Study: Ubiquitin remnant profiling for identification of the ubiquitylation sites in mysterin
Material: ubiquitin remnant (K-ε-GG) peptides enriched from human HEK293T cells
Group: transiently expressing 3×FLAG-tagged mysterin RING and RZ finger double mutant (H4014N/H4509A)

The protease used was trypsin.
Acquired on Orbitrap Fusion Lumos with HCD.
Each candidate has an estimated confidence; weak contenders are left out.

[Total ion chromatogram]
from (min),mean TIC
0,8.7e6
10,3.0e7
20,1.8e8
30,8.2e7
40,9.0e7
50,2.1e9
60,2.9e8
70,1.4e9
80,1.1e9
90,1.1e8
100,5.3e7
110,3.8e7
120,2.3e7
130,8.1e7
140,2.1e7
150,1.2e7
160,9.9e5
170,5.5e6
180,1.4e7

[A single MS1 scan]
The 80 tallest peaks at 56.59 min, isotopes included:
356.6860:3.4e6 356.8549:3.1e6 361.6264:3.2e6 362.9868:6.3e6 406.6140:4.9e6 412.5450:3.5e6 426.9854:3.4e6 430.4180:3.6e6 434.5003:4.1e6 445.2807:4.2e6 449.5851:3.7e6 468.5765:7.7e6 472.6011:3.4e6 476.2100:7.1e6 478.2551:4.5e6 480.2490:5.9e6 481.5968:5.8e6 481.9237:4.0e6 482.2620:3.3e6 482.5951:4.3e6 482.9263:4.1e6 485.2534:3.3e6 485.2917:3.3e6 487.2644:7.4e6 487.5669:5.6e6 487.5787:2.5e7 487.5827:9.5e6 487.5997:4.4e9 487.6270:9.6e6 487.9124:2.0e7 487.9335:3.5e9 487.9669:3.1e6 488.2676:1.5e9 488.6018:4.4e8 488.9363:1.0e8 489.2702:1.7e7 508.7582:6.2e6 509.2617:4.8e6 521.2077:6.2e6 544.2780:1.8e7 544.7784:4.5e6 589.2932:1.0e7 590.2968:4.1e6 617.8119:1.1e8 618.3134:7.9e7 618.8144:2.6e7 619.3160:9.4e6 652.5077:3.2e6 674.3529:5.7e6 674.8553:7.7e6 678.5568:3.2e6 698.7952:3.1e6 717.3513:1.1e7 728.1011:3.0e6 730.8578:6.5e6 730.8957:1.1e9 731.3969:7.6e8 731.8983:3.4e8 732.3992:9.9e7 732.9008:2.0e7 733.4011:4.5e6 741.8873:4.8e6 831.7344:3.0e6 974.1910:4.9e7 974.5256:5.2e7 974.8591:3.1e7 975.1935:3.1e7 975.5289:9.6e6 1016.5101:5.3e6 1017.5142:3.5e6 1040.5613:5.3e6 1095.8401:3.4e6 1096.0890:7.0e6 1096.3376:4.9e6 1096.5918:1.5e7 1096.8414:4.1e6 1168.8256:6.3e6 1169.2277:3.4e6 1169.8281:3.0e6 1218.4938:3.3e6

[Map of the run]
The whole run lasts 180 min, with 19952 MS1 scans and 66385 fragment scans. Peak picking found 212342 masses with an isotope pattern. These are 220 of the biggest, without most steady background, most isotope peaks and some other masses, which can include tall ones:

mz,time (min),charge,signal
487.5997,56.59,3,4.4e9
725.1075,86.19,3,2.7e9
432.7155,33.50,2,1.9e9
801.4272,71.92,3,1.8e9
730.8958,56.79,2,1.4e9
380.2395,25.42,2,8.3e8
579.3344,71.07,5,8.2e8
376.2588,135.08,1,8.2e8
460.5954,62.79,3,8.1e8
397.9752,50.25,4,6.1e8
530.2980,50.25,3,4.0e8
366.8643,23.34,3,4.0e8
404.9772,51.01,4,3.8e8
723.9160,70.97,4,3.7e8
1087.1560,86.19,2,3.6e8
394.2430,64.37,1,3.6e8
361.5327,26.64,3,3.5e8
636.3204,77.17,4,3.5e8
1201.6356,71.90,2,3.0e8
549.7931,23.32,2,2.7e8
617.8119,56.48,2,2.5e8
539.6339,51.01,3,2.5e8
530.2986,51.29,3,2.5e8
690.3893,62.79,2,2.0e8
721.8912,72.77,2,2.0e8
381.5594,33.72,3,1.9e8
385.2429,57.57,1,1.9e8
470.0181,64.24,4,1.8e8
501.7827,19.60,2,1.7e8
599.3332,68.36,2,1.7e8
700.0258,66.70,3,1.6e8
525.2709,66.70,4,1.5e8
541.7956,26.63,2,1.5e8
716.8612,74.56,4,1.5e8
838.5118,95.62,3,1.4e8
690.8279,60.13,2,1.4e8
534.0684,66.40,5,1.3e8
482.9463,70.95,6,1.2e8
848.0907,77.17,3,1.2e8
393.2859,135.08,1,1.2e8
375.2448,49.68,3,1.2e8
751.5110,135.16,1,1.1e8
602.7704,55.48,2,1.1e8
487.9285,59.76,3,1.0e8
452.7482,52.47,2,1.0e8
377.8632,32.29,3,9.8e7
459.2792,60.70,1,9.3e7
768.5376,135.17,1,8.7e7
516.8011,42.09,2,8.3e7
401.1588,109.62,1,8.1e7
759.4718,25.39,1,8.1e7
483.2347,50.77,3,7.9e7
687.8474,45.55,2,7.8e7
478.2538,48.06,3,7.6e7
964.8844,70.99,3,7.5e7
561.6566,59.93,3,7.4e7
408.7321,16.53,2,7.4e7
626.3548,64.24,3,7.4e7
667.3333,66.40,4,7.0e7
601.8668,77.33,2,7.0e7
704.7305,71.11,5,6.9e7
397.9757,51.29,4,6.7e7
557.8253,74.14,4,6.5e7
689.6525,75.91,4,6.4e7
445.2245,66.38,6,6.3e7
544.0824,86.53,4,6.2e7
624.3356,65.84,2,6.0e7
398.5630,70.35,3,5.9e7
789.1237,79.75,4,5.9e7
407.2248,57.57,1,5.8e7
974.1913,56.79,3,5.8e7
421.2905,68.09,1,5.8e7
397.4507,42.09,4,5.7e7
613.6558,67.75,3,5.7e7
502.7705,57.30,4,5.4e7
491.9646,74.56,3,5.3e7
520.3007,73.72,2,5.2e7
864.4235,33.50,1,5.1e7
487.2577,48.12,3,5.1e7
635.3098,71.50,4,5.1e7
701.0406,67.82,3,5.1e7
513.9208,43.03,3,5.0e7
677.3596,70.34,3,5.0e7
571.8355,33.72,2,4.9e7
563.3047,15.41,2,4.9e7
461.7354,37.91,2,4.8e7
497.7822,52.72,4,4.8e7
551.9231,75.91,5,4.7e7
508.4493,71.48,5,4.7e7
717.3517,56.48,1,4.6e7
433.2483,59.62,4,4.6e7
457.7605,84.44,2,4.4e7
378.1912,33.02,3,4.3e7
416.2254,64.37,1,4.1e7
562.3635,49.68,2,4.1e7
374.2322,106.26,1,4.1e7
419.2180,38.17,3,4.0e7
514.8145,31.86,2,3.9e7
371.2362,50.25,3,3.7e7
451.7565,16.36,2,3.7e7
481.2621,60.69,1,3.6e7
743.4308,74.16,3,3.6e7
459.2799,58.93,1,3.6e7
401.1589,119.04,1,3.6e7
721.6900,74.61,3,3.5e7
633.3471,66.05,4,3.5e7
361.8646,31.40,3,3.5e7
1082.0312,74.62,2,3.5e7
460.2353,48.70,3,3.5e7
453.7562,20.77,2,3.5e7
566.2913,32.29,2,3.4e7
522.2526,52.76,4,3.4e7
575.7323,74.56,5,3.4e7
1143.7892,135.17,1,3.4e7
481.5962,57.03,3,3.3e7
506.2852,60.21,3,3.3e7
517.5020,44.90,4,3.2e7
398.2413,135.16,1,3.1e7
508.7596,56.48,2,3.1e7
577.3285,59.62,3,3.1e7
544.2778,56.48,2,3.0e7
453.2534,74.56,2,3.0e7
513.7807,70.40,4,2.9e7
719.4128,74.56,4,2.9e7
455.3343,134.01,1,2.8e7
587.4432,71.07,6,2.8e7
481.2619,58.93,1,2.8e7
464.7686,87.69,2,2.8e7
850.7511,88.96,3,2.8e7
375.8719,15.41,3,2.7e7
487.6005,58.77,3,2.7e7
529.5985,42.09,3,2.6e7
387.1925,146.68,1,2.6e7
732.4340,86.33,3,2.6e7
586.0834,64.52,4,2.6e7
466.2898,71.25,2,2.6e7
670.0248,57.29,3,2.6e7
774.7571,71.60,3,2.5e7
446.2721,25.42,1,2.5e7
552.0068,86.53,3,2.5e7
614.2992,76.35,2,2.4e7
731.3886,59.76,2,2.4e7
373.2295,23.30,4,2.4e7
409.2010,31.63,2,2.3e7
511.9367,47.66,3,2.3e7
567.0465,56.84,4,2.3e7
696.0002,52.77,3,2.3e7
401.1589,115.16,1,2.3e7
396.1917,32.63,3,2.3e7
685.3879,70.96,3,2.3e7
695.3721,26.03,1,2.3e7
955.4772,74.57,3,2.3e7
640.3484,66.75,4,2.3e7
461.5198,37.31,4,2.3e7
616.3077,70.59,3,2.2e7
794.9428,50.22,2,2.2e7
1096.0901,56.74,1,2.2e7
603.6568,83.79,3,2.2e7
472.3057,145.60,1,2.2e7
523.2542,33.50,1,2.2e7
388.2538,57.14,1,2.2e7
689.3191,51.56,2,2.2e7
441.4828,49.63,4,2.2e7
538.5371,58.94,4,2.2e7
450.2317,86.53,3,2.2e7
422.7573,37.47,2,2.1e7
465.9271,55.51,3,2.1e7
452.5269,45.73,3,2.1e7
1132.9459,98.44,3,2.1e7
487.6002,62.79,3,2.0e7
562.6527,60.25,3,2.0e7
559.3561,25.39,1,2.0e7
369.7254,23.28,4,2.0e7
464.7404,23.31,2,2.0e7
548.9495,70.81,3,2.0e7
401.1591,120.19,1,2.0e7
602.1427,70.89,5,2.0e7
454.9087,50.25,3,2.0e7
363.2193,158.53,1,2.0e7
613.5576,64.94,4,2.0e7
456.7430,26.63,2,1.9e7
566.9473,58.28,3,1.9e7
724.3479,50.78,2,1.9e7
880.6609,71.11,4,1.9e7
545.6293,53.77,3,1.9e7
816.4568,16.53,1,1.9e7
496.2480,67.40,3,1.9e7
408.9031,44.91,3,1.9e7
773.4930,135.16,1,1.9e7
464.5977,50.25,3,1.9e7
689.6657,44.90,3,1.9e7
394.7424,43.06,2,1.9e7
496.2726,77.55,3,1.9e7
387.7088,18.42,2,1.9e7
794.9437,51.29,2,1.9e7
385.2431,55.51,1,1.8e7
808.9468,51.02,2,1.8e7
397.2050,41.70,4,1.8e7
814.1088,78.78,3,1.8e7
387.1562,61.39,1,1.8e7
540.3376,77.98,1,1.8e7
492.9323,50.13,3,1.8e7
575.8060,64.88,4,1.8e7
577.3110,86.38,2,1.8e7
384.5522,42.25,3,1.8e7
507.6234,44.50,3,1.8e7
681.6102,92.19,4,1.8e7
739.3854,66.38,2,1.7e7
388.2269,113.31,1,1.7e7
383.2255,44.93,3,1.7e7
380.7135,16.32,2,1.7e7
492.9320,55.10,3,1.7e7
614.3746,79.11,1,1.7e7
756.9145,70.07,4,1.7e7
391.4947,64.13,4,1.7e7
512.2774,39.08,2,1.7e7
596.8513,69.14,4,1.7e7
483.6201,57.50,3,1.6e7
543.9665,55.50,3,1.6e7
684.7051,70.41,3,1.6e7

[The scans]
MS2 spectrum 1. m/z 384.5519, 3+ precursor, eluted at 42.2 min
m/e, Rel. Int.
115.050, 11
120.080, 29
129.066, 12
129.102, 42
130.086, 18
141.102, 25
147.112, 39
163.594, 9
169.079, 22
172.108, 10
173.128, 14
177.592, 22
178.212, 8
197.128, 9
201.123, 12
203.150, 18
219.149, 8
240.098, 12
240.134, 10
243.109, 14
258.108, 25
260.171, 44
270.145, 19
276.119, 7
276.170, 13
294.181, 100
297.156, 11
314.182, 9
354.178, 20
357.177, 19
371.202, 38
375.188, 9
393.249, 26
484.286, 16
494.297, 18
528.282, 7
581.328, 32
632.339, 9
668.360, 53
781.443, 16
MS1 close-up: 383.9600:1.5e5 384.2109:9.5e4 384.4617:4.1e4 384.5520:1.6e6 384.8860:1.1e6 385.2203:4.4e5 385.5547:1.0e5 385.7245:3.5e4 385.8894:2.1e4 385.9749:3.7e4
Possible sequences: {"K(gg)QLSSTVFK": "firm, 99%"}
Source protein: Fanconi anemia group D2 protein (FANCD2, Q9BXW9)
Fragment annotation:
- 120.080: imm F
- 129.102: y1-H2O
- 130.086: y1-NH3
- 147.112: y1
- 173.128: LS-CO internal
- 177.592: b2-NH3++
- 197.128: y3++
- 201.123: LS internal
- 258.108: SST-H2O internal
- 276.119: SST internal
- 276.170: y2-H2O
- 294.181: y2
- 354.178: b2-NH3
- 371.202: b2
- 375.188: SSTV internal
- 393.249: y3
- 484.286: b3
- 494.297: y4
- 581.328: y5
- 668.360: y6
- 781.443: y7

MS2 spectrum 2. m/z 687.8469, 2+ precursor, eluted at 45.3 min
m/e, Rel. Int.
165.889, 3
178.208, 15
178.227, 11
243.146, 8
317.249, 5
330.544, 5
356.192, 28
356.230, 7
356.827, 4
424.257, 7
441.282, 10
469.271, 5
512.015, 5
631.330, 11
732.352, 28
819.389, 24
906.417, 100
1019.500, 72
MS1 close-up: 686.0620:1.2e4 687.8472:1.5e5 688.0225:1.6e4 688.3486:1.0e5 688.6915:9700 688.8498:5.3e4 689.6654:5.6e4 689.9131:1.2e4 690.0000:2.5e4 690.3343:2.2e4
Possible sequences: {"(ac)-AK(gg)ISSPTETER": "firm, 99%"}
Source protein: Protein S100-A11 (S100A11, P31949)
Fragment annotation:
- 356.192: b2
- 356.230: K(gg)I internal
- 441.282: a3
- 732.352: y6
- 819.389: y7
- 906.417: y8
- 1019.500: y9

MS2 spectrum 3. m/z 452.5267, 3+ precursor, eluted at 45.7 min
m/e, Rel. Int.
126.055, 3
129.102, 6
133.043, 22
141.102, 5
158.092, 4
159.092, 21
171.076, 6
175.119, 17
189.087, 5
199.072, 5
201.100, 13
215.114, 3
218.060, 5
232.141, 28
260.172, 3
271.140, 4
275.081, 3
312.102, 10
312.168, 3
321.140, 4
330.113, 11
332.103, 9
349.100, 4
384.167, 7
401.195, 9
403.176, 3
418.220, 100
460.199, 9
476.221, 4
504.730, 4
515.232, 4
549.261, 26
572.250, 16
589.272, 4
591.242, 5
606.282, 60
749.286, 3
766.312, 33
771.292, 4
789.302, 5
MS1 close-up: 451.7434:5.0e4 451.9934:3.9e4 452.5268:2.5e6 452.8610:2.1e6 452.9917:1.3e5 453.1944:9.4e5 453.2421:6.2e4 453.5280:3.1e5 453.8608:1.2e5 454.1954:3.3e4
Possible sequences: {"ESMK(gg)C(cam)GMWGR": "firm, 99%"}
Source protein: RNA-binding protein RO60 (RO60, P10155)
Fragment annotation:
- 133.043: imm C(cam)
- 158.092: y1-NH3
- 159.092: imm W
- 175.119: y1
- 189.087: a2
- 199.072: b2-H2O
- 201.100: y3-NH3++
- 215.114: y2-NH3
- 218.060: C(cam)G internal
- 232.141: y2
- 330.113: b3-H2O
- 349.100: C(cam)GM internal
- 401.195: y3-NH3
- 403.176: K(gg)C(cam) internal
- 418.220: y3
- 460.199: K(gg)C(cam)G internal
- 504.730: y7++
- 549.261: y4
- 572.250: b4-H2O
- 591.242: MK(gg)C(cam)G internal
- 606.282: y5
- 749.286: y6-NH3
- 766.312: y6
- 789.302: b6-H2O

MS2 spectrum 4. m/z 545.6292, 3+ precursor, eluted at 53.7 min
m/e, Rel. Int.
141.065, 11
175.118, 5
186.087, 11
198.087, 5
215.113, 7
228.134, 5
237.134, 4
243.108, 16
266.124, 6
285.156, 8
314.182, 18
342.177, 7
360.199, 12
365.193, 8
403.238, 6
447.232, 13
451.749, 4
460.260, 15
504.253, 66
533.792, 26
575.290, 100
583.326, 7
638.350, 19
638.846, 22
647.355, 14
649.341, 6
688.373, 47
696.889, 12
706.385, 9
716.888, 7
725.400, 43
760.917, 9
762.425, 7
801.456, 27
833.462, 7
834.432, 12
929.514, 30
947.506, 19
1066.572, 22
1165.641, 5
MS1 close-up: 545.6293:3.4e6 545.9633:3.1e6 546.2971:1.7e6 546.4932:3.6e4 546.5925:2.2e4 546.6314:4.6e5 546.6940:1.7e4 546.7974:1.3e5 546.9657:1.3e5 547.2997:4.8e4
Possible sequences: {"GGAGVQVHQLLAGSGGAR": "firm, 99%"}
Source protein: E3 ISG15--protein ligase HERC5 (HERC5, Q9UII4)
Fragment annotation:
- 175.118: y1
- 186.087: b3
- 215.113: y5-H2O++
- 228.134: VQ internal
- 237.134: VH internal
- 243.108: b4
- 266.124: HQ internal
- 285.156: GVQ internal
- 314.182: a5
- 342.177: b5
- 360.199: y4
- 365.193: QVH internal
- 447.232: y5
- 504.253: y6
- 533.792: y11++
- 575.290: y7
- 583.326: y12++
- 638.350: b14++
- 638.846: y13-NH3++
- 647.355: y13++
- 688.373: y8
- 696.889: y14++
- 716.888: y15-NH3++
- 725.400: y15++
- 760.917: y16++
- 801.456: y9
- 929.514: y10
- 947.506: b10
- 1066.572: y11
- 1165.641: y12

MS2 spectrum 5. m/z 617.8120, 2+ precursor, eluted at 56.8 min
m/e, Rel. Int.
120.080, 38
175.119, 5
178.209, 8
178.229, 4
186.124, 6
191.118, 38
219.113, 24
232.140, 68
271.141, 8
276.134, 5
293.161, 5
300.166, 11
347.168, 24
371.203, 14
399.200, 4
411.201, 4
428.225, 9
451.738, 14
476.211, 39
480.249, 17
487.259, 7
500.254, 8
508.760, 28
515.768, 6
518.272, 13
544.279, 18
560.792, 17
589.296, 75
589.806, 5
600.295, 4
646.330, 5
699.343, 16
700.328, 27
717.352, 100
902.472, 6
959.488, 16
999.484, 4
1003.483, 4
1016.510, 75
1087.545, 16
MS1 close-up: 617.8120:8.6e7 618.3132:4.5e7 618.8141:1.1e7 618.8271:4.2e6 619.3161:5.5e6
Possible sequences: {"FAGK(gg)QLEDGR": "firm, 99%"}
Source protein: Ubiquitin-ribosomal protein eS31 fusion protein (RPS27A, P62979) (or a close relative)
Fragment annotation:
- 120.080: imm F
- 175.119: y1
- 191.118: a2
- 219.113: b2
- 232.140: y2
- 276.134: b3
- 300.166: GK(gg) internal
- 347.168: y3
- 371.203: b6-H2O++
- 428.225: GK(gg)Q internal
- 476.211: y4
- 480.249: y7++
- 508.760: y8++
- 518.272: b4
- 544.279: y9++
- 589.296: y5
- 646.330: b5
- 699.343: y6-H2O
- 700.328: y6-NH3
- 717.352: y6
- 959.488: y7
- 999.484: y8-NH3
- 1003.483: b8
- 1016.510: y8
- 1087.545: y9

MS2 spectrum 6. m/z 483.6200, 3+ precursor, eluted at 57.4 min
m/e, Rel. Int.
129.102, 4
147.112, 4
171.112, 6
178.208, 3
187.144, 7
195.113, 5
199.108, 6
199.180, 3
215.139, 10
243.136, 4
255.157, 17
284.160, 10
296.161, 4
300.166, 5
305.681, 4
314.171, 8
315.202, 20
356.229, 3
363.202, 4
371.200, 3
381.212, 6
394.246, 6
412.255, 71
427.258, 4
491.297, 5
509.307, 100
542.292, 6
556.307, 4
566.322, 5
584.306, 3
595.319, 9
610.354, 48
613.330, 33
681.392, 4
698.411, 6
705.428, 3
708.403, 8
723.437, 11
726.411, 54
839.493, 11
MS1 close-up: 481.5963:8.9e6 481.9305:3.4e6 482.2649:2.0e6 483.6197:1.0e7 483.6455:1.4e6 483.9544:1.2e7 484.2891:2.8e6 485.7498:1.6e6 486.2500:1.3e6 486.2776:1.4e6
Possible sequences: {"GK(gg)LEAIITPPPAK": "firm, 99%"}
Source protein: Core histone macro-H2A.1 (MACROH2A1, O75367)
Fragment annotation:
- 129.102: y1-H2O
- 147.112: y1
- 171.112: TP-CO internal
- 187.144: IT-CO internal
- 195.113: PP internal
- 199.108: TP internal
- 215.139: IT internal
- 255.157: y5++
- 296.161: TPP internal
- 300.166: b2
- 305.681: y6++
- 314.171: LEA internal
- 315.202: y3
- 356.229: K(gg)L internal
- 363.202: PPPA internal
- 394.246: y4-H2O
- 412.255: y4
- 427.258: LEAI internal
- 509.307: y5
- 542.292: b4
- 556.307: K(gg)LEA internal
- 595.319: b5-H2O
- 610.354: y6
- 613.330: b5
- 705.428: y7-H2O
- 708.403: b6-H2O
- 723.437: y7
- 726.411: b6
- 839.493: b7

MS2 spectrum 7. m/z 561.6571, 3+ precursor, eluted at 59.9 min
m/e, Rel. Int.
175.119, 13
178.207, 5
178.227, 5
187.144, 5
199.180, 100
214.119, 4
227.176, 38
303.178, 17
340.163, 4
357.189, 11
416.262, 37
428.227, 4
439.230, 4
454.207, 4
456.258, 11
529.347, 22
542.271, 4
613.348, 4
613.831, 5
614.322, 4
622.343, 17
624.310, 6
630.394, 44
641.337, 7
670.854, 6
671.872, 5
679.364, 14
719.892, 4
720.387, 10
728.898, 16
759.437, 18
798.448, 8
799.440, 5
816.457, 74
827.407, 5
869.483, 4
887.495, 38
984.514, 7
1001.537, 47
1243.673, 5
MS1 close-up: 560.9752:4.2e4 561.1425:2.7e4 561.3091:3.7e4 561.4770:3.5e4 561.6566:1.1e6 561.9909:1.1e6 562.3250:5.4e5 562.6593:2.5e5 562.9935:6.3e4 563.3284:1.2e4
Possible sequences: {"LIVNK(gg)NAGETLLQR": "firm, 99%"}
Source protein: BCL-6 corepressor-like protein 1 (BCORL1, Q5H9F3) (or a close relative)
Fragment annotation:
- 175.119: y1
- 199.180: a2
- 214.119: VN internal
- 227.176: b2
- 303.178: y2
- 357.189: NK(gg) internal
- 416.262: y3
- 428.227: K(gg)NA internal
- 456.258: VNK(gg) internal
- 529.347: y4
- 542.271: NK(gg)NA internal
- 613.831: y10-NH3++
- 622.343: y10++
- 630.394: y5
- 670.854: y11-NH3++
- 679.364: y11++
- 719.892: y12-H2O++
- 720.387: y12-NH3++
- 728.898: y12++
- 759.437: y6
- 798.448: y7-H2O
- 816.457: y7
- 869.483: y8-H2O
- 887.495: y8
- 984.514: y9-NH3
- 1001.537: y9
- 1243.673: y10

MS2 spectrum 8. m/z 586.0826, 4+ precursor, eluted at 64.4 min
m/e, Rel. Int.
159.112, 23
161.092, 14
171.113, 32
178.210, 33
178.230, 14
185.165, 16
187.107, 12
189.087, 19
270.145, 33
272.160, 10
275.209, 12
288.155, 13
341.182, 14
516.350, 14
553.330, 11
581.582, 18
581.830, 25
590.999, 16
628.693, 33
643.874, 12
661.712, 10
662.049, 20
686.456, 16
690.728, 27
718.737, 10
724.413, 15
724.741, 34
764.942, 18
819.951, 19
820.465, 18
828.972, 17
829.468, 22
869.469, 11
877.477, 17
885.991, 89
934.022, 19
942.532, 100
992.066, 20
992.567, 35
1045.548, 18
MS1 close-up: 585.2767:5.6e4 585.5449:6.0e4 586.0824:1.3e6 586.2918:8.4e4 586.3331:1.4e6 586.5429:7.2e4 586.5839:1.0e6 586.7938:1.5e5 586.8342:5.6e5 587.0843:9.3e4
Possible sequences: {"GLTSVINQK(gg)LKDDEVAQLKK": "good, 95%"}
Source protein: L-lactate dehydrogenase B chain (LDHB, P07195)
Fragment annotation:
- 159.112: SV-CO internal
- 161.092: TS-CO internal
- 171.113: b2
- 187.107: SV internal
- 189.087: TS internal
- 270.145: TSV-H2O internal
- 272.160: b3
- 275.209: y2
- 288.155: TSV internal
- 341.182: b4-H2O
- 516.350: y4
- 553.330: b6-H2O
- 581.582: p-H2O++++
- 581.830: p-NH3++++
- 590.999: y14+++
- 628.693: y15+++
- 643.874: y11++
- 661.712: y16+++
- 662.049: y16+++ M+1
- 686.456: y6
- 690.728: y17+++
- 724.413: y18+++
- 724.741: y18+++ M+1
- 764.942: y12++
- 819.951: y13-H2O++
- 820.465: y13-NH3++
- 828.972: y13++
- 829.468: y13++ M+1
- 869.469: b15-NH3++
- 877.477: y14-NH3++
- 885.991: y14++
- 934.022: y15-NH3++
- 942.532: y15++
- 992.066: y16++
- 992.567: y16++ M+1
- 1045.548: y9

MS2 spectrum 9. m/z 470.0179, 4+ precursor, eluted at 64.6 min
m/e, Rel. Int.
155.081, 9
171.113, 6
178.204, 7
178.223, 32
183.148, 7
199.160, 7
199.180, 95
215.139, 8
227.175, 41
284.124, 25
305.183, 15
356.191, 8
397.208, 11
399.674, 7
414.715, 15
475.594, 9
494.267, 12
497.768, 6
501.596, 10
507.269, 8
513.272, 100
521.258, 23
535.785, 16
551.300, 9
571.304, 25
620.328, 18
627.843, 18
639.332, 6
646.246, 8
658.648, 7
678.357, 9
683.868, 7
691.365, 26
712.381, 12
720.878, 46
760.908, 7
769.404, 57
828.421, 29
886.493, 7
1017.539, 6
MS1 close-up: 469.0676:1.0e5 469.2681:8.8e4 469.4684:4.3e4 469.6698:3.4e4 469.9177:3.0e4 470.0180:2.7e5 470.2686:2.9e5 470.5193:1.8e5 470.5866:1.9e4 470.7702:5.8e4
Possible sequences: {"LLLPGELAK(gg)HAVSEGTK": "firm, 99%"}
Source protein: Histone H2B type 1-D (H2BC5, P58876) (or a close relative)
Fragment annotation:
- 155.081: PG internal
- 171.113: AV internal
- 199.180: a2
- 227.175: b2
- 284.124: PGE internal
- 305.183: y3
- 397.208: LPGE internal
- 414.715: y8++
- 513.272: y14+++
- 521.258: y5
- 535.785: y9++
- 571.304: y10++
- 620.328: y6
- 627.843: y11++
- 691.365: y7
- 720.878: y13++
- 769.404: y14++
- 828.421: y8

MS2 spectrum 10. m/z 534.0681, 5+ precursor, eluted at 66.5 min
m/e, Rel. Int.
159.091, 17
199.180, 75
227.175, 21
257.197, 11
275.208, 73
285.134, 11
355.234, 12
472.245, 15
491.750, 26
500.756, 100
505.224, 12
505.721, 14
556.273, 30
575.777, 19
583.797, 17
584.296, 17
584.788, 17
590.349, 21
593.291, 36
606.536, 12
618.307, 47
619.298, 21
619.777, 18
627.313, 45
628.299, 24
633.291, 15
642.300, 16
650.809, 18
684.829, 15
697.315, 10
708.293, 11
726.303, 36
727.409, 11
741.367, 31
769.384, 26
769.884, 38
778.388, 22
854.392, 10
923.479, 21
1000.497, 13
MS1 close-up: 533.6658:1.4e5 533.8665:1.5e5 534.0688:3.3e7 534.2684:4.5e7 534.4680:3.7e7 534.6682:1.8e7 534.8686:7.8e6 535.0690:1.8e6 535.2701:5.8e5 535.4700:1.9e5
Possible sequences: {"LIQFHFHWGSLDGQGSEHTVDKK": "firm, 99%"}
Source protein: Carbonic anhydrase 2 (CA2, P00918)
Fragment annotation:
- 159.091: imm W
- 199.180: a2
- 227.175: b2
- 257.197: y2-H2O
- 275.208: y2
- 285.134: FH internal
- 355.234: b3
- 472.245: y8++
- 491.750: y9-H2O++
- 500.756: y9++
- 556.273: b14+++
- 583.797: b9++
- 584.296: y11-H2O++
- 584.788: y11-NH3++
- 590.349: y5
- 593.291: y11++
- 618.307: b10-H2O++
- 627.313: b10++
- 642.300: y12-NH3++
- 650.809: y12++
- 727.409: y6
- 741.367: b12++
- 769.884: b13++
- 923.479: b7
- 1000.497: y9

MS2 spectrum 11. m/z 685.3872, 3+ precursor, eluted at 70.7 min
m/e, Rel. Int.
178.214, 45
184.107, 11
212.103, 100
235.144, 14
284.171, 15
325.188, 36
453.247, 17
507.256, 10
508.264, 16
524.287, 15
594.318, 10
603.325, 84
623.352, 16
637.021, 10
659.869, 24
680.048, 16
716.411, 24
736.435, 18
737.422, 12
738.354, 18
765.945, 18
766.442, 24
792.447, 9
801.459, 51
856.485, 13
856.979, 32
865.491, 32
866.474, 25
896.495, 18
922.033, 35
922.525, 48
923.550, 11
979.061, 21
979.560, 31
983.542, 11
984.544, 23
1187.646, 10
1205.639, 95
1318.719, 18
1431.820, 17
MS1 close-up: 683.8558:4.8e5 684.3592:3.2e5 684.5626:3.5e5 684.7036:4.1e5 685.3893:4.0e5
Possible sequences: {"GRNHPDFPKRLLTAYIR": "tentative, 60%"}
Source protein: Putative upstream-binding factor 1-like protein 6 (UBTFL6, P0CB48), if the peptide is right
Fragment annotation:
- 594.318: b10-H2O++
- 603.325: b10++
- 623.352: y5
- 659.869: b11++
- 716.411: b12++
- 736.435: y6
- 1187.646: b10-H2O
- 1205.639: b10
- 1318.719: b11
- 1431.820: b12

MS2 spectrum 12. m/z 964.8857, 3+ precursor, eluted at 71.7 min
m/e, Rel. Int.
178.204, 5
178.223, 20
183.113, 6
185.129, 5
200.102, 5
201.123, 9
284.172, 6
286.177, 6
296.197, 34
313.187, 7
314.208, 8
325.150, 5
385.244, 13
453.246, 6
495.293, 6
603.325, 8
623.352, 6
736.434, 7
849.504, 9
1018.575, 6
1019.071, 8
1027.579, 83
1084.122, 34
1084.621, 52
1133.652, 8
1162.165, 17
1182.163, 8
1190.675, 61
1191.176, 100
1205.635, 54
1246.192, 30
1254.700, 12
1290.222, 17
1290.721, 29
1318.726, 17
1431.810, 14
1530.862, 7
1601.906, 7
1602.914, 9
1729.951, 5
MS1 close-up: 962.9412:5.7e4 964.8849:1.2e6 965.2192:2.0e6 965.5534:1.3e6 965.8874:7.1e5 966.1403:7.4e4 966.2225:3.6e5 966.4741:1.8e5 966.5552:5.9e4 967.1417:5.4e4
Possible sequences: {"VTIAQGGVLPNIQAVLLPK(gg)KTESHHK": "tentative, 50%", "VTIAQGGVLPNIQAVLLPKK(gg)TESHHK": "tentative, 50%"}
Too few site-determining ions to place the modification firmly.
Source protein: Histone H2A type 1-D (H2AC7, P20671) (or a close relative)
Fragment annotation (top candidate):
- 183.113: b2-H2O
- 185.129: IA internal
- 200.102: AQ internal
- 201.123: b2
- 284.172: y2
- 286.177: TIA internal
- 296.197: b3-H2O
- 313.187: IAQ internal
- 314.208: b3
- 385.244: b4
- 453.246: PNIQ internal
- 495.293: b5-H2O
- 603.325: y9++
- 623.352: PNIQAV internal
- 1018.575: y17-H2O++
- 1019.071: y17-NH3++
- 1027.579: y17++
- 1084.122: y18++
- 1084.621: y18++ M+1
- 1133.652: y19++
- 1162.165: y20++
- 1182.163: y21-NH3++
- 1190.675: y21++
- 1191.176: y21++ M+1
- 1205.635: y9
- 1246.192: y22-NH3++
- 1254.700: y22++
- 1290.222: y23++
- 1290.721: y23++ M+1
- 1318.726: y10
- 1431.810: y11
- 1530.862: y12
- 1601.906: y13
- 1602.914: y13 M+1
- 1729.951: y14

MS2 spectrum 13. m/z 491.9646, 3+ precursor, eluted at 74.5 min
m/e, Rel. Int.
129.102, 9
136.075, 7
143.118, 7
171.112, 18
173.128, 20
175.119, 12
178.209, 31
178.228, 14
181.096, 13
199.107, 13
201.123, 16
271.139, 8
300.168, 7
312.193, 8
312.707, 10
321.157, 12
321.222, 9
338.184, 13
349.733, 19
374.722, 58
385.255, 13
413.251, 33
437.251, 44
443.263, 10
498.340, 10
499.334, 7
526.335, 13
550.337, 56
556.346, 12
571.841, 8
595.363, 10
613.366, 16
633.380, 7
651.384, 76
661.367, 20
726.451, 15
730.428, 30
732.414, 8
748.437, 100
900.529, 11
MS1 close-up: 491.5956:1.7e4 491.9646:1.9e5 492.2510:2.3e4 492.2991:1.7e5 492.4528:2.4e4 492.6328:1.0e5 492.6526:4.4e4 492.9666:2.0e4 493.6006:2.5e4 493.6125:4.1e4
Possible sequences: {"LSLK(gg)GIPTLVYR": "firm, 99%"}
Source protein: E3 ubiquitin-protein ligase RNF213 (RNF213, Q63HN8)
Fragment annotation:
- 136.075: imm Y
- 143.118: GI-CO internal
- 171.112: GI internal
- 173.128: a2
- 175.119: y1
- 181.096: PT-H2O internal
- 199.107: PT internal
- 201.123: b2
- 300.168: K(gg)G internal
- 312.193: IPT internal
- 321.157: y2-NH3
- 338.184: y2
- 374.722: y6++
- 413.251: LK(gg)G internal
- 437.251: y3
- 443.263: SLK(gg) internal
- 526.335: LK(gg)GI internal
- 550.337: y4
- 556.346: b4
- 571.841: y9-H2O++
- 595.363: b5-H2O
- 613.366: b5
- 651.384: y5
- 726.451: b6
- 730.428: y6-H2O
- 748.437: y6
- 900.529: y8-H2O

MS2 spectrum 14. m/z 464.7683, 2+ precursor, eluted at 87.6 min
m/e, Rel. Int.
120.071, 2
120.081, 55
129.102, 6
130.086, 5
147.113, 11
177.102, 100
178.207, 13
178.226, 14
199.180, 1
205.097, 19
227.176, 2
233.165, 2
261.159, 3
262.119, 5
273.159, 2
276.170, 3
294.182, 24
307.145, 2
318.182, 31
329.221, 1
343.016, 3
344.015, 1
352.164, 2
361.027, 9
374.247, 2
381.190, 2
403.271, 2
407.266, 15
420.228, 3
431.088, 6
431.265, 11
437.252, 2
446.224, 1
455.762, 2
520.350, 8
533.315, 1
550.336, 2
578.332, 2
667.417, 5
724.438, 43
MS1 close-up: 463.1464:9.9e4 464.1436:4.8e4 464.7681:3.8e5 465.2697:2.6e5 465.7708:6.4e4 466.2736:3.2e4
Possible sequences: {"GFGFILFK": "firm, 99%"}
Source protein: Heterogeneous nuclear ribonucleoprotein A/B (HNRNPAB, Q99729)
Fragment annotation:
- 120.081: imm F
- 129.102: y1-H2O
- 130.086: y1-NH3
- 147.113: y1
- 177.102: a2
- 199.180: IL-CO internal
- 205.097: b2
- 227.176: IL internal
- 233.165: FI-CO internal
- 261.159: FI internal
- 262.119: b3
- 276.170: y2-H2O
- 294.182: y2
- 318.182: GFI internal
- 352.164: FGF internal
- 374.247: FIL internal
- 407.266: y3
- 431.265: GFIL internal
- 455.762: p-H2O++
- 520.350: y4
- 667.417: y5
- 724.438: y6

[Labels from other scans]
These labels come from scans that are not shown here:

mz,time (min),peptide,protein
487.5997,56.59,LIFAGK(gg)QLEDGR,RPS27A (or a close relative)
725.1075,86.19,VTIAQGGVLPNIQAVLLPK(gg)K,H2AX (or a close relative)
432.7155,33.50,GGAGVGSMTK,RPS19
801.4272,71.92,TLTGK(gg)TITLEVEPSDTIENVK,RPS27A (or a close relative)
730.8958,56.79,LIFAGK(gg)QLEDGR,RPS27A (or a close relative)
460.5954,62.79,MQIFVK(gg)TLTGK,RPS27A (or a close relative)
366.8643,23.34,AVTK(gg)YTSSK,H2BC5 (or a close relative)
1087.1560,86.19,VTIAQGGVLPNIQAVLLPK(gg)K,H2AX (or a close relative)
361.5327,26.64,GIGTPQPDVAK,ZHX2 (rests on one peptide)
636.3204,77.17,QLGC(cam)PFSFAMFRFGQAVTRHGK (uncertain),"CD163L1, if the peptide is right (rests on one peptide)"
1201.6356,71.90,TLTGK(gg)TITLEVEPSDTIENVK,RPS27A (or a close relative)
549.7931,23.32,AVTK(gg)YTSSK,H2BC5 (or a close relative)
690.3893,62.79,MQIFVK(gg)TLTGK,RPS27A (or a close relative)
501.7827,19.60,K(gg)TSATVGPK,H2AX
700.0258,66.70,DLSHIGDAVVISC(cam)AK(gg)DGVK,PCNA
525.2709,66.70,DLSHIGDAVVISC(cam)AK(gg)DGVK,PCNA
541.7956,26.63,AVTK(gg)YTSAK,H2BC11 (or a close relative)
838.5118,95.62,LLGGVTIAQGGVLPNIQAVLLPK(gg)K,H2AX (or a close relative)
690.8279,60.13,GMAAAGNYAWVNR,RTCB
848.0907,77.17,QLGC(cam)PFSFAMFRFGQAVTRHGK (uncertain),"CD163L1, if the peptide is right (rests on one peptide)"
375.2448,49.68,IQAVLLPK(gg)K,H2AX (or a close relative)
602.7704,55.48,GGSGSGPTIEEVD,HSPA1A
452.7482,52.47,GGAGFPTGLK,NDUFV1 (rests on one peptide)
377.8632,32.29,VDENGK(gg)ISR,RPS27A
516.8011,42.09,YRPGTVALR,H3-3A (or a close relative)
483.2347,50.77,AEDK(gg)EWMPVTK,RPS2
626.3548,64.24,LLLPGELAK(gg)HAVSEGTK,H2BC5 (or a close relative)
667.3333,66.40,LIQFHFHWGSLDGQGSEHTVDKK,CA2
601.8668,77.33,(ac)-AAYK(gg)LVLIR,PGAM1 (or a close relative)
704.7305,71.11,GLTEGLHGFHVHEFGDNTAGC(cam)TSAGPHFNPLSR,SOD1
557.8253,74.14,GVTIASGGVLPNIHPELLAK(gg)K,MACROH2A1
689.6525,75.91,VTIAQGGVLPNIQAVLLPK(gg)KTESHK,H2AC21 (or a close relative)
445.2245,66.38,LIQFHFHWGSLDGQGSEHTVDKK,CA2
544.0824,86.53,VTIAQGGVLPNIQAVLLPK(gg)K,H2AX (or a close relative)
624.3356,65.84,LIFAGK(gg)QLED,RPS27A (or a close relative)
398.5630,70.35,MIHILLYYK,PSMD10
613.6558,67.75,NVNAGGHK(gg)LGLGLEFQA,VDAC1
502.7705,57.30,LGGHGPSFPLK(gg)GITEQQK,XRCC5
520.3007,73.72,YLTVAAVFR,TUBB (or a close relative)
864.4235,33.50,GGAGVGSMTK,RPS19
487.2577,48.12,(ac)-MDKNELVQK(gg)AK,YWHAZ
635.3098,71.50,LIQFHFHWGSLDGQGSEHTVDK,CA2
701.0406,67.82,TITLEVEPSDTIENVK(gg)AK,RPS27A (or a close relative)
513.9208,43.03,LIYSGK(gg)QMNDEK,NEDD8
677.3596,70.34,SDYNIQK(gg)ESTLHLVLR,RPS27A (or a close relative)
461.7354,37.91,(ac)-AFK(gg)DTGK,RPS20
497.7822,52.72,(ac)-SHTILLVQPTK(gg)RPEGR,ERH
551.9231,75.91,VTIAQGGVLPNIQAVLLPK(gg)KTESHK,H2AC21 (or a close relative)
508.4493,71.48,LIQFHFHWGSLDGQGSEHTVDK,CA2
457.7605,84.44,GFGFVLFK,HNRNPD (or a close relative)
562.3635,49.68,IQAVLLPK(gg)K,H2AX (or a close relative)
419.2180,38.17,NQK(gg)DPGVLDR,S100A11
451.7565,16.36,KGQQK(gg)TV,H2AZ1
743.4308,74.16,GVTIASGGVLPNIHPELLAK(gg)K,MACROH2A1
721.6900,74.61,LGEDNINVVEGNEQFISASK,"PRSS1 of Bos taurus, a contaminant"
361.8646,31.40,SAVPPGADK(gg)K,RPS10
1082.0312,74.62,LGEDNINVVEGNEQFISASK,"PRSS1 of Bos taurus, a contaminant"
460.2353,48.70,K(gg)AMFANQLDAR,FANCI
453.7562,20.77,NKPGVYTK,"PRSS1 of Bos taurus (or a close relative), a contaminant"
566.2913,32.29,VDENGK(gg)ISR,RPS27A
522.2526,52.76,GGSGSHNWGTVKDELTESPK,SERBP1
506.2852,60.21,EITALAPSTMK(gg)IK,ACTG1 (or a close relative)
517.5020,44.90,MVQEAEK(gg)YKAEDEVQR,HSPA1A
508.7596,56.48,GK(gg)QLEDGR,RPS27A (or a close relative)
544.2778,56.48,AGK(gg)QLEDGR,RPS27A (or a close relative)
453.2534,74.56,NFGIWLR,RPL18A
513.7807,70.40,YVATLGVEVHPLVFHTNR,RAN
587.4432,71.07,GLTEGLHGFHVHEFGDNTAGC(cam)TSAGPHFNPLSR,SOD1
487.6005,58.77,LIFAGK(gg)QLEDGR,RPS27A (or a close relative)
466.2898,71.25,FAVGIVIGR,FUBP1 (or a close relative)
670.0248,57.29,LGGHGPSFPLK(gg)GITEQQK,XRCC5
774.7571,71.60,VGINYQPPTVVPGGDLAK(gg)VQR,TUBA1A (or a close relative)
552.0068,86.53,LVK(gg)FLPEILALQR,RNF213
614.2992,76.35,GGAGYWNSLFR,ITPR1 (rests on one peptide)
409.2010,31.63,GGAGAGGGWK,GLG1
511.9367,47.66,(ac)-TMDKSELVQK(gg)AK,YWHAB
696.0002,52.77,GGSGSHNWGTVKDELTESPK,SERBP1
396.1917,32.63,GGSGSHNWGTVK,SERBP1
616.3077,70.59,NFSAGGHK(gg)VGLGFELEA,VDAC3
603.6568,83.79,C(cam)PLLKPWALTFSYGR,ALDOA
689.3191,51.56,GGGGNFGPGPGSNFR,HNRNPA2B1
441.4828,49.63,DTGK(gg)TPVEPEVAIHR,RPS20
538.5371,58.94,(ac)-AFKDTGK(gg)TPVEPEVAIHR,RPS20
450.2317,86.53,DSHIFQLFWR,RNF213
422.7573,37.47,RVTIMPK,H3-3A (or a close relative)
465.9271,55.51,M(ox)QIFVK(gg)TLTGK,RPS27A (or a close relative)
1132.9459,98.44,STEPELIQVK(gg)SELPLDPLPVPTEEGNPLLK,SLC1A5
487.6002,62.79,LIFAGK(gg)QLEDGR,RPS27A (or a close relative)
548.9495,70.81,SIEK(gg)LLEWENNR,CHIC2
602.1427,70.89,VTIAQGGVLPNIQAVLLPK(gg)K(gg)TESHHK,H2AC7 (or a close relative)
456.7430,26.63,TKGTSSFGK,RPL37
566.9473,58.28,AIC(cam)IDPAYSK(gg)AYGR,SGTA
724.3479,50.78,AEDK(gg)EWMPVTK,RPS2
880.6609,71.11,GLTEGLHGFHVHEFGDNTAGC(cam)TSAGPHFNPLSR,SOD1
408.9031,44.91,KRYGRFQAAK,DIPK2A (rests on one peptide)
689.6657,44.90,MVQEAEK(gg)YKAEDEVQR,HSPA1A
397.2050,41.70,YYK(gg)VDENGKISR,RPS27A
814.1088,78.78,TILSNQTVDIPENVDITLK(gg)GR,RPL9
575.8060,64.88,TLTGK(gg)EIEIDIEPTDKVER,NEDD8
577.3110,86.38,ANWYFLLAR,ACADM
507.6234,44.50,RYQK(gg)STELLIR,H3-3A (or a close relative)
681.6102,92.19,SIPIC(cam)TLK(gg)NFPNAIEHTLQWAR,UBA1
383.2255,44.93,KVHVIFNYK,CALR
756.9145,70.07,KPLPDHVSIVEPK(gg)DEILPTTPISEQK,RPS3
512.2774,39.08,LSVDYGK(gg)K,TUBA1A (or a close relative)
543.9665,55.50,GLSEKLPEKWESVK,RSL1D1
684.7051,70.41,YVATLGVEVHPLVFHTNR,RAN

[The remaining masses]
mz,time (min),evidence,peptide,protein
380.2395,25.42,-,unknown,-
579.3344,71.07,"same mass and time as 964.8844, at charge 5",VTIAQGGVLPNIQAVLLPK(gg)KTESHHK (site uncertain),H2AC7 (or a close relative)
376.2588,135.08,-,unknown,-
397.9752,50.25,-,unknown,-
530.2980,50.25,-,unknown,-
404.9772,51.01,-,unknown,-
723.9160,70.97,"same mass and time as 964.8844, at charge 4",VTIAQGGVLPNIQAVLLPK(gg)KTESHHK (site uncertain),H2AC7 (or a close relative)
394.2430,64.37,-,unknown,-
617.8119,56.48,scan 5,FAGK(gg)QLEDGR,RPS27A (or a close relative)
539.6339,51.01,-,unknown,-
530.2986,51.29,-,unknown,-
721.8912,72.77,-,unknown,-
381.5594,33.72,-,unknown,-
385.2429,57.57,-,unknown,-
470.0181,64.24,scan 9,LLLPGELAK(gg)HAVSEGTK,H2BC5 (or a close relative)
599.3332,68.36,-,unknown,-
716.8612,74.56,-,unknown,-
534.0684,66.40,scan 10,LIQFHFHWGSLDGQGSEHTVDKK,CA2
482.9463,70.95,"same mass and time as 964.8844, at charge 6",VTIAQGGVLPNIQAVLLPK(gg)KTESHHK (site uncertain),H2AC7 (or a close relative)
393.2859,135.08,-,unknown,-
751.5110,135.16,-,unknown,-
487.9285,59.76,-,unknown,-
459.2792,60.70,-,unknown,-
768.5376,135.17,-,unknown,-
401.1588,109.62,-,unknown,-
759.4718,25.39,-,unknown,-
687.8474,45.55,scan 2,(ac)-AK(gg)ISSPTETER,S100A11
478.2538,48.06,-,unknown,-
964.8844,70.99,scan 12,VTIAQGGVLPNIQAVLLPK(gg)KTESHHK (site uncertain),H2AC7 (or a close relative)
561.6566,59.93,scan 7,LIVNK(gg)NAGETLLQR,BCORL1 (or a close relative)
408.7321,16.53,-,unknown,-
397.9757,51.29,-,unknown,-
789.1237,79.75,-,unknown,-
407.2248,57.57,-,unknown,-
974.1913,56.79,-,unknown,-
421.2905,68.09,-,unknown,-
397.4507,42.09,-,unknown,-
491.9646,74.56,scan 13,LSLK(gg)GIPTLVYR,RNF213
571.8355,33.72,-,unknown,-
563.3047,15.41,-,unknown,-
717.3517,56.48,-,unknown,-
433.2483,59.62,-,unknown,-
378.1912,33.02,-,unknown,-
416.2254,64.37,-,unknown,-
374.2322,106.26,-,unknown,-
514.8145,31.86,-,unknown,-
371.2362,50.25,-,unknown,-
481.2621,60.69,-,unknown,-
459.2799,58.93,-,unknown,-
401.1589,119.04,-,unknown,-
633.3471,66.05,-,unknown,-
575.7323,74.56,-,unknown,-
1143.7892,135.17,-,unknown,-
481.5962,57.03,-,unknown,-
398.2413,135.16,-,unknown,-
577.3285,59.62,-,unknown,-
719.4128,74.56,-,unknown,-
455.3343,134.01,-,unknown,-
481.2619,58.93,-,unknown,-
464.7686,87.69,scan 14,GFGFILFK,HNRNPAB
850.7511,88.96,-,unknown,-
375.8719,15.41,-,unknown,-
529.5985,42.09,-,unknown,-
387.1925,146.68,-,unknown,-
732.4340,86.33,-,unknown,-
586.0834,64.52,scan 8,GLTSVINQK(gg)LKDDEVAQLKK,LDHB
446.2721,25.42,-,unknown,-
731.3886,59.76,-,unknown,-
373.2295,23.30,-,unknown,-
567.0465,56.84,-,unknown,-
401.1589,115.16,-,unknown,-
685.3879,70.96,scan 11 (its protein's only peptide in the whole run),GRNHPDFPKRLLTAYIR (uncertain),"UBTFL6, if the peptide is right (rests on one peptide)"
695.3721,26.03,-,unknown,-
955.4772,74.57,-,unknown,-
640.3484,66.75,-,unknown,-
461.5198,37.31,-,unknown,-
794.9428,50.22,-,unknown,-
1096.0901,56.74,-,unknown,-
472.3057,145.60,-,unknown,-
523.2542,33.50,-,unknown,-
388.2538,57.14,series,"probably an ethoxylated polymer, in a series 44.026 Da apart in neutral mass",-
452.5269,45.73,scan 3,ESMK(gg)C(cam)GMWGR,RO60
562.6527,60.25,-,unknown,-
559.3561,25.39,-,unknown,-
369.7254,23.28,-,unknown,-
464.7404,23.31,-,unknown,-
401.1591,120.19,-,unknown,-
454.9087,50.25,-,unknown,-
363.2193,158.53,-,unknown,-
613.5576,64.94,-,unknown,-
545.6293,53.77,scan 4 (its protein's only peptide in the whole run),GGAGVQVHQLLAGSGGAR,HERC5 (rests on one peptide)
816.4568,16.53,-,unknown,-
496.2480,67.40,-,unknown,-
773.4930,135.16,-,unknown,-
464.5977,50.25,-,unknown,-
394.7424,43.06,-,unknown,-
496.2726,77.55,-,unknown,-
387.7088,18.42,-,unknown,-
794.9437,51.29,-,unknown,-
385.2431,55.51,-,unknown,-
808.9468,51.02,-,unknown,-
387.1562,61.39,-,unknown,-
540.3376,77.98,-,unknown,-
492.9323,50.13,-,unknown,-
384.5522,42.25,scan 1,K(gg)QLSSTVFK,FANCD2
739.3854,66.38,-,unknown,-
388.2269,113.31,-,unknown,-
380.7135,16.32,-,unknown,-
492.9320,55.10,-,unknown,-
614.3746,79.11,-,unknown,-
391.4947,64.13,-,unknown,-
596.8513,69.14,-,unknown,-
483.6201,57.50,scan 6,GK(gg)LEAIITPPPAK,MACROH2A1

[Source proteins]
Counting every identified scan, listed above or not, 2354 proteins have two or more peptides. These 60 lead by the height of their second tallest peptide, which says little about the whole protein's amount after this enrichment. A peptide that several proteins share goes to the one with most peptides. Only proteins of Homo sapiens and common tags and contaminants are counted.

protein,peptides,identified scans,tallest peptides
"Ubiquitin-ribosomal protein eS31 fusion protein (RPS27A, P62979)",53,588,4.4e9 1.8e9 1.7e9
"Histone H2AX (H2AX, P16104)",31,153,2.7e9 2.3e8 1.7e8
"Histone H2B type 1-D (H2BC5, P58876)",27,90,4.0e8 1.8e8 4.9e7
"Carbonic anhydrase 2 (CA2, P00918)",15,100,1.3e8 5.1e7 2.7e6
"Protein S100-A11 (S100A11, P31949)",9,26,7.8e7 4.0e7 8.6e6
"Serine protease 1 (PRSS1, P00760, Bos taurus), a common contaminant",7,28,3.5e7 3.5e7 3.5e7
"Heat shock 70 kDa protein 1A (HSPA1A, P0DMV8)",40,86,1.1e8 3.2e7 4.5e6
"E3 ubiquitin-protein ligase RNF213 (RNF213, Q63HN8)",246,499,5.3e7 2.5e7 2.2e7
"Tubulin alpha-1A chain (TUBA1A, Q71U36) (or a close relative)",37,129,2.7e7 2.5e7 1.7e7
"Tubulin beta chain (TUBB, P07437)",37,114,5.2e7 2.5e7 7.8e6
"SERPINE1 mRNA-binding protein 1 (SERBP1, Q8NC51)",17,33,3.4e7 2.3e7 6.4e5
"Small ribosomal subunit protein uS10 (RPS20, P60866)",7,15,4.8e7 2.2e7 2.2e7
"Histone H3.3 (H3-3A, P84243)",18,30,8.3e7 2.1e7 1.8e7
"Actin, cytoplasmic 2 (ACTG1, P63261)",39,140,3.3e7 1.9e7 1.0e7
"Ubiquitin-like protein NEDD8 (NEDD8, Q15843)",16,54,5.0e7 1.8e7 7.1e6
"Core histone macro-H2A.1 (MACROH2A1, O75367)",20,65,6.5e7 1.7e7 1.6e7
"Histone H1.2 (H1-2, P16403)",33,66,1.5e7 1.4e7 1.3e7
"Elongation factor 1-alpha 1 (EEF1A1, P68104) (or a close relative)",42,274,1.3e7 1.3e7 1.2e7
"Small ribosomal subunit protein uS5 (RPS2, P15880)",21,48,7.9e7 1.2e7 8.6e6
"Small ubiquitin-related modifier 2 (SUMO2, P61956)",11,27,1.5e7 1.2e7 1.2e7
"Ubiquitin-conjugating enzyme E2 N (UBE2N, P61088)",9,21,1.4e7 1.2e7 4.4e6
"Proteasomal ubiquitin receptor ADRM1 (ADRM1, Q16186)",9,19,1.4e7 1.2e7 4.9e6
"Histone H2A.Z (H2AZ1, P0C0S5)",6,14,3.7e7 1.2e7 1.7e6
"Transitional endoplasmic reticulum ATPase (VCP, P55072)",40,81,1.2e7 1.1e7 1.0e7
"14-3-3 protein epsilon (YWHAE, P62258)",25,41,1.4e7 1.1e7 3.5e6
"Small ribosomal subunit protein eS10 (RPS10, P46783)",13,41,3.5e7 1.1e7 9.2e6
"Heterogeneous nuclear ribonucleoprotein A1 (HNRNPA1, P09651)",30,84,1.4e7 1.0e7 3.1e6
"Large ribosomal subunit protein eL30 (RPL30, P62888)",17,40,1.5e7 1.0e7 5.8e6
"Heterogeneous nuclear ribonucleoprotein D0 (HNRNPD, Q14103)",11,21,4.4e7 1.0e7 9.4e6
"Neutral amino acid transporter B(0) (SLC1A5, Q15758)",9,21,2.1e7 1.0e7 3.1e6
"L-lactate dehydrogenase B chain (LDHB, P07195)",20,37,2.6e7 9.9e6 7.4e6
"ADP/ATP translocase 2 (SLC25A5, P05141)",23,65,1.1e7 9.3e6 4.5e6
"Heat shock cognate 71 kDa protein (HSPA8, P11142)",42,87,4.1e7 9.2e6 8.0e6
"Histone H4 (H4C1, P62805)",21,58,2.1e7 9.0e6 5.0e6
"E3 ubiquitin-protein ligase ARIH1 (ARIH1, Q9Y4X5)",8,22,9.6e6 8.7e6 5.3e5
"Histone H1.4 (H1-4, P10412)",12,17,8.7e6 8.5e6 1.2e6
"Proliferating cell nuclear antigen (PCNA, P12004)",15,41,1.6e8 8.4e6 1.3e6
"Small ribosomal subunit protein uS3 (RPS3, P23396)",23,42,1.7e7 8.1e6 6.0e6
"Heterogeneous nuclear ribonucleoproteins C1/C2 (HNRNPC, P07910)",20,31,1.1e7 7.9e6 5.4e6
"Mth938 domain-containing protein (AAMDC, Q9H7C9)",3,9,1.2e7 7.8e6 3.0e6
"Eukaryotic initiation factor 4A-I (EIF4A1, P60842)",35,84,1.1e7 7.6e6 6.9e6
"L-lactate dehydrogenase A chain (LDHA, P00338)",30,68,1.5e7 7.6e6 5.0e6
"Secretory carrier-associated membrane protein 3 (SCAMP3, O14828)",9,20,1.8e7 7.4e6 4.9e6
"Histone H2A type 1-D (H2AC7, P20671) (or a close relative)",9,103,1.2e8 7.3e6 4.9e6
"14-3-3 protein zeta/delta (YWHAZ, P63104)",17,30,5.1e7 7.2e6 6.0e6
"Large ribosomal subunit protein eL20 (RPL18A, Q02543)",19,27,3.0e7 7.1e6 2.6e6
"Non-selective voltage-gated ion channel VDAC3 (VDAC3, Q9Y277)",11,19,2.2e7 6.6e6 1.9e6
"Small ribosomal subunit protein RACK1 (RACK1, P63244)",27,50,1.4e7 6.2e6 2.8e6
"Large ribosomal subunit protein uL6 (RPL9, P32969)",18,38,1.8e7 6.0e6 4.5e6
"Isoform 3 of Nucleoside diphosphate kinase B (NME2, P22392-2) (or a close relative)",17,32,2.1e7 6.0e6 2.5e6
"Poly [ADP-ribose] polymerase 1 (PARP1, P09874)",91,151,6.8e6 5.8e6 5.7e6
"Heterogeneous nuclear ribonucleoprotein A/B (HNRNPAB, Q99729)",18,31,2.8e7 5.8e6 4.4e6
"Serine/threonine-protein phosphatase PGAM5, mitochondrial (PGAM5, Q96HS1)",6,11,1.1e7 5.8e6 6.2e5
"ATP synthase F(1) complex subunit alpha, mitochondrial (ATP5F1A, P25705)",20,30,6.5e6 5.7e6 5.3e6
"Lysosomal-associated transmembrane protein 4A (LAPTM4A, Q15012)",5,16,6.5e6 5.7e6 1.6e6
"Cysteine-rich hydrophobic domain-containing protein 2 (CHIC2, Q9UKJ5)",2,4,2.0e7 5.7e6
"Transmembrane and ubiquitin-like domain-containing protein 1 (TMUB1, Q9BVT8)",2,9,6.2e6 5.6e6
"Non-selective voltage-gated ion channel VDAC1 (VDAC1, P21796)",19,39,5.7e7 5.3e6 3.5e6
"Superoxide dismutase [Cu-Zn] (SOD1, P00441)",8,27,6.9e7 5.3e6 6.1e5
"Proteasome subunit alpha type-6 (PSMA6, P60900)",8,13,6.0e6 5.2e6 5.8e5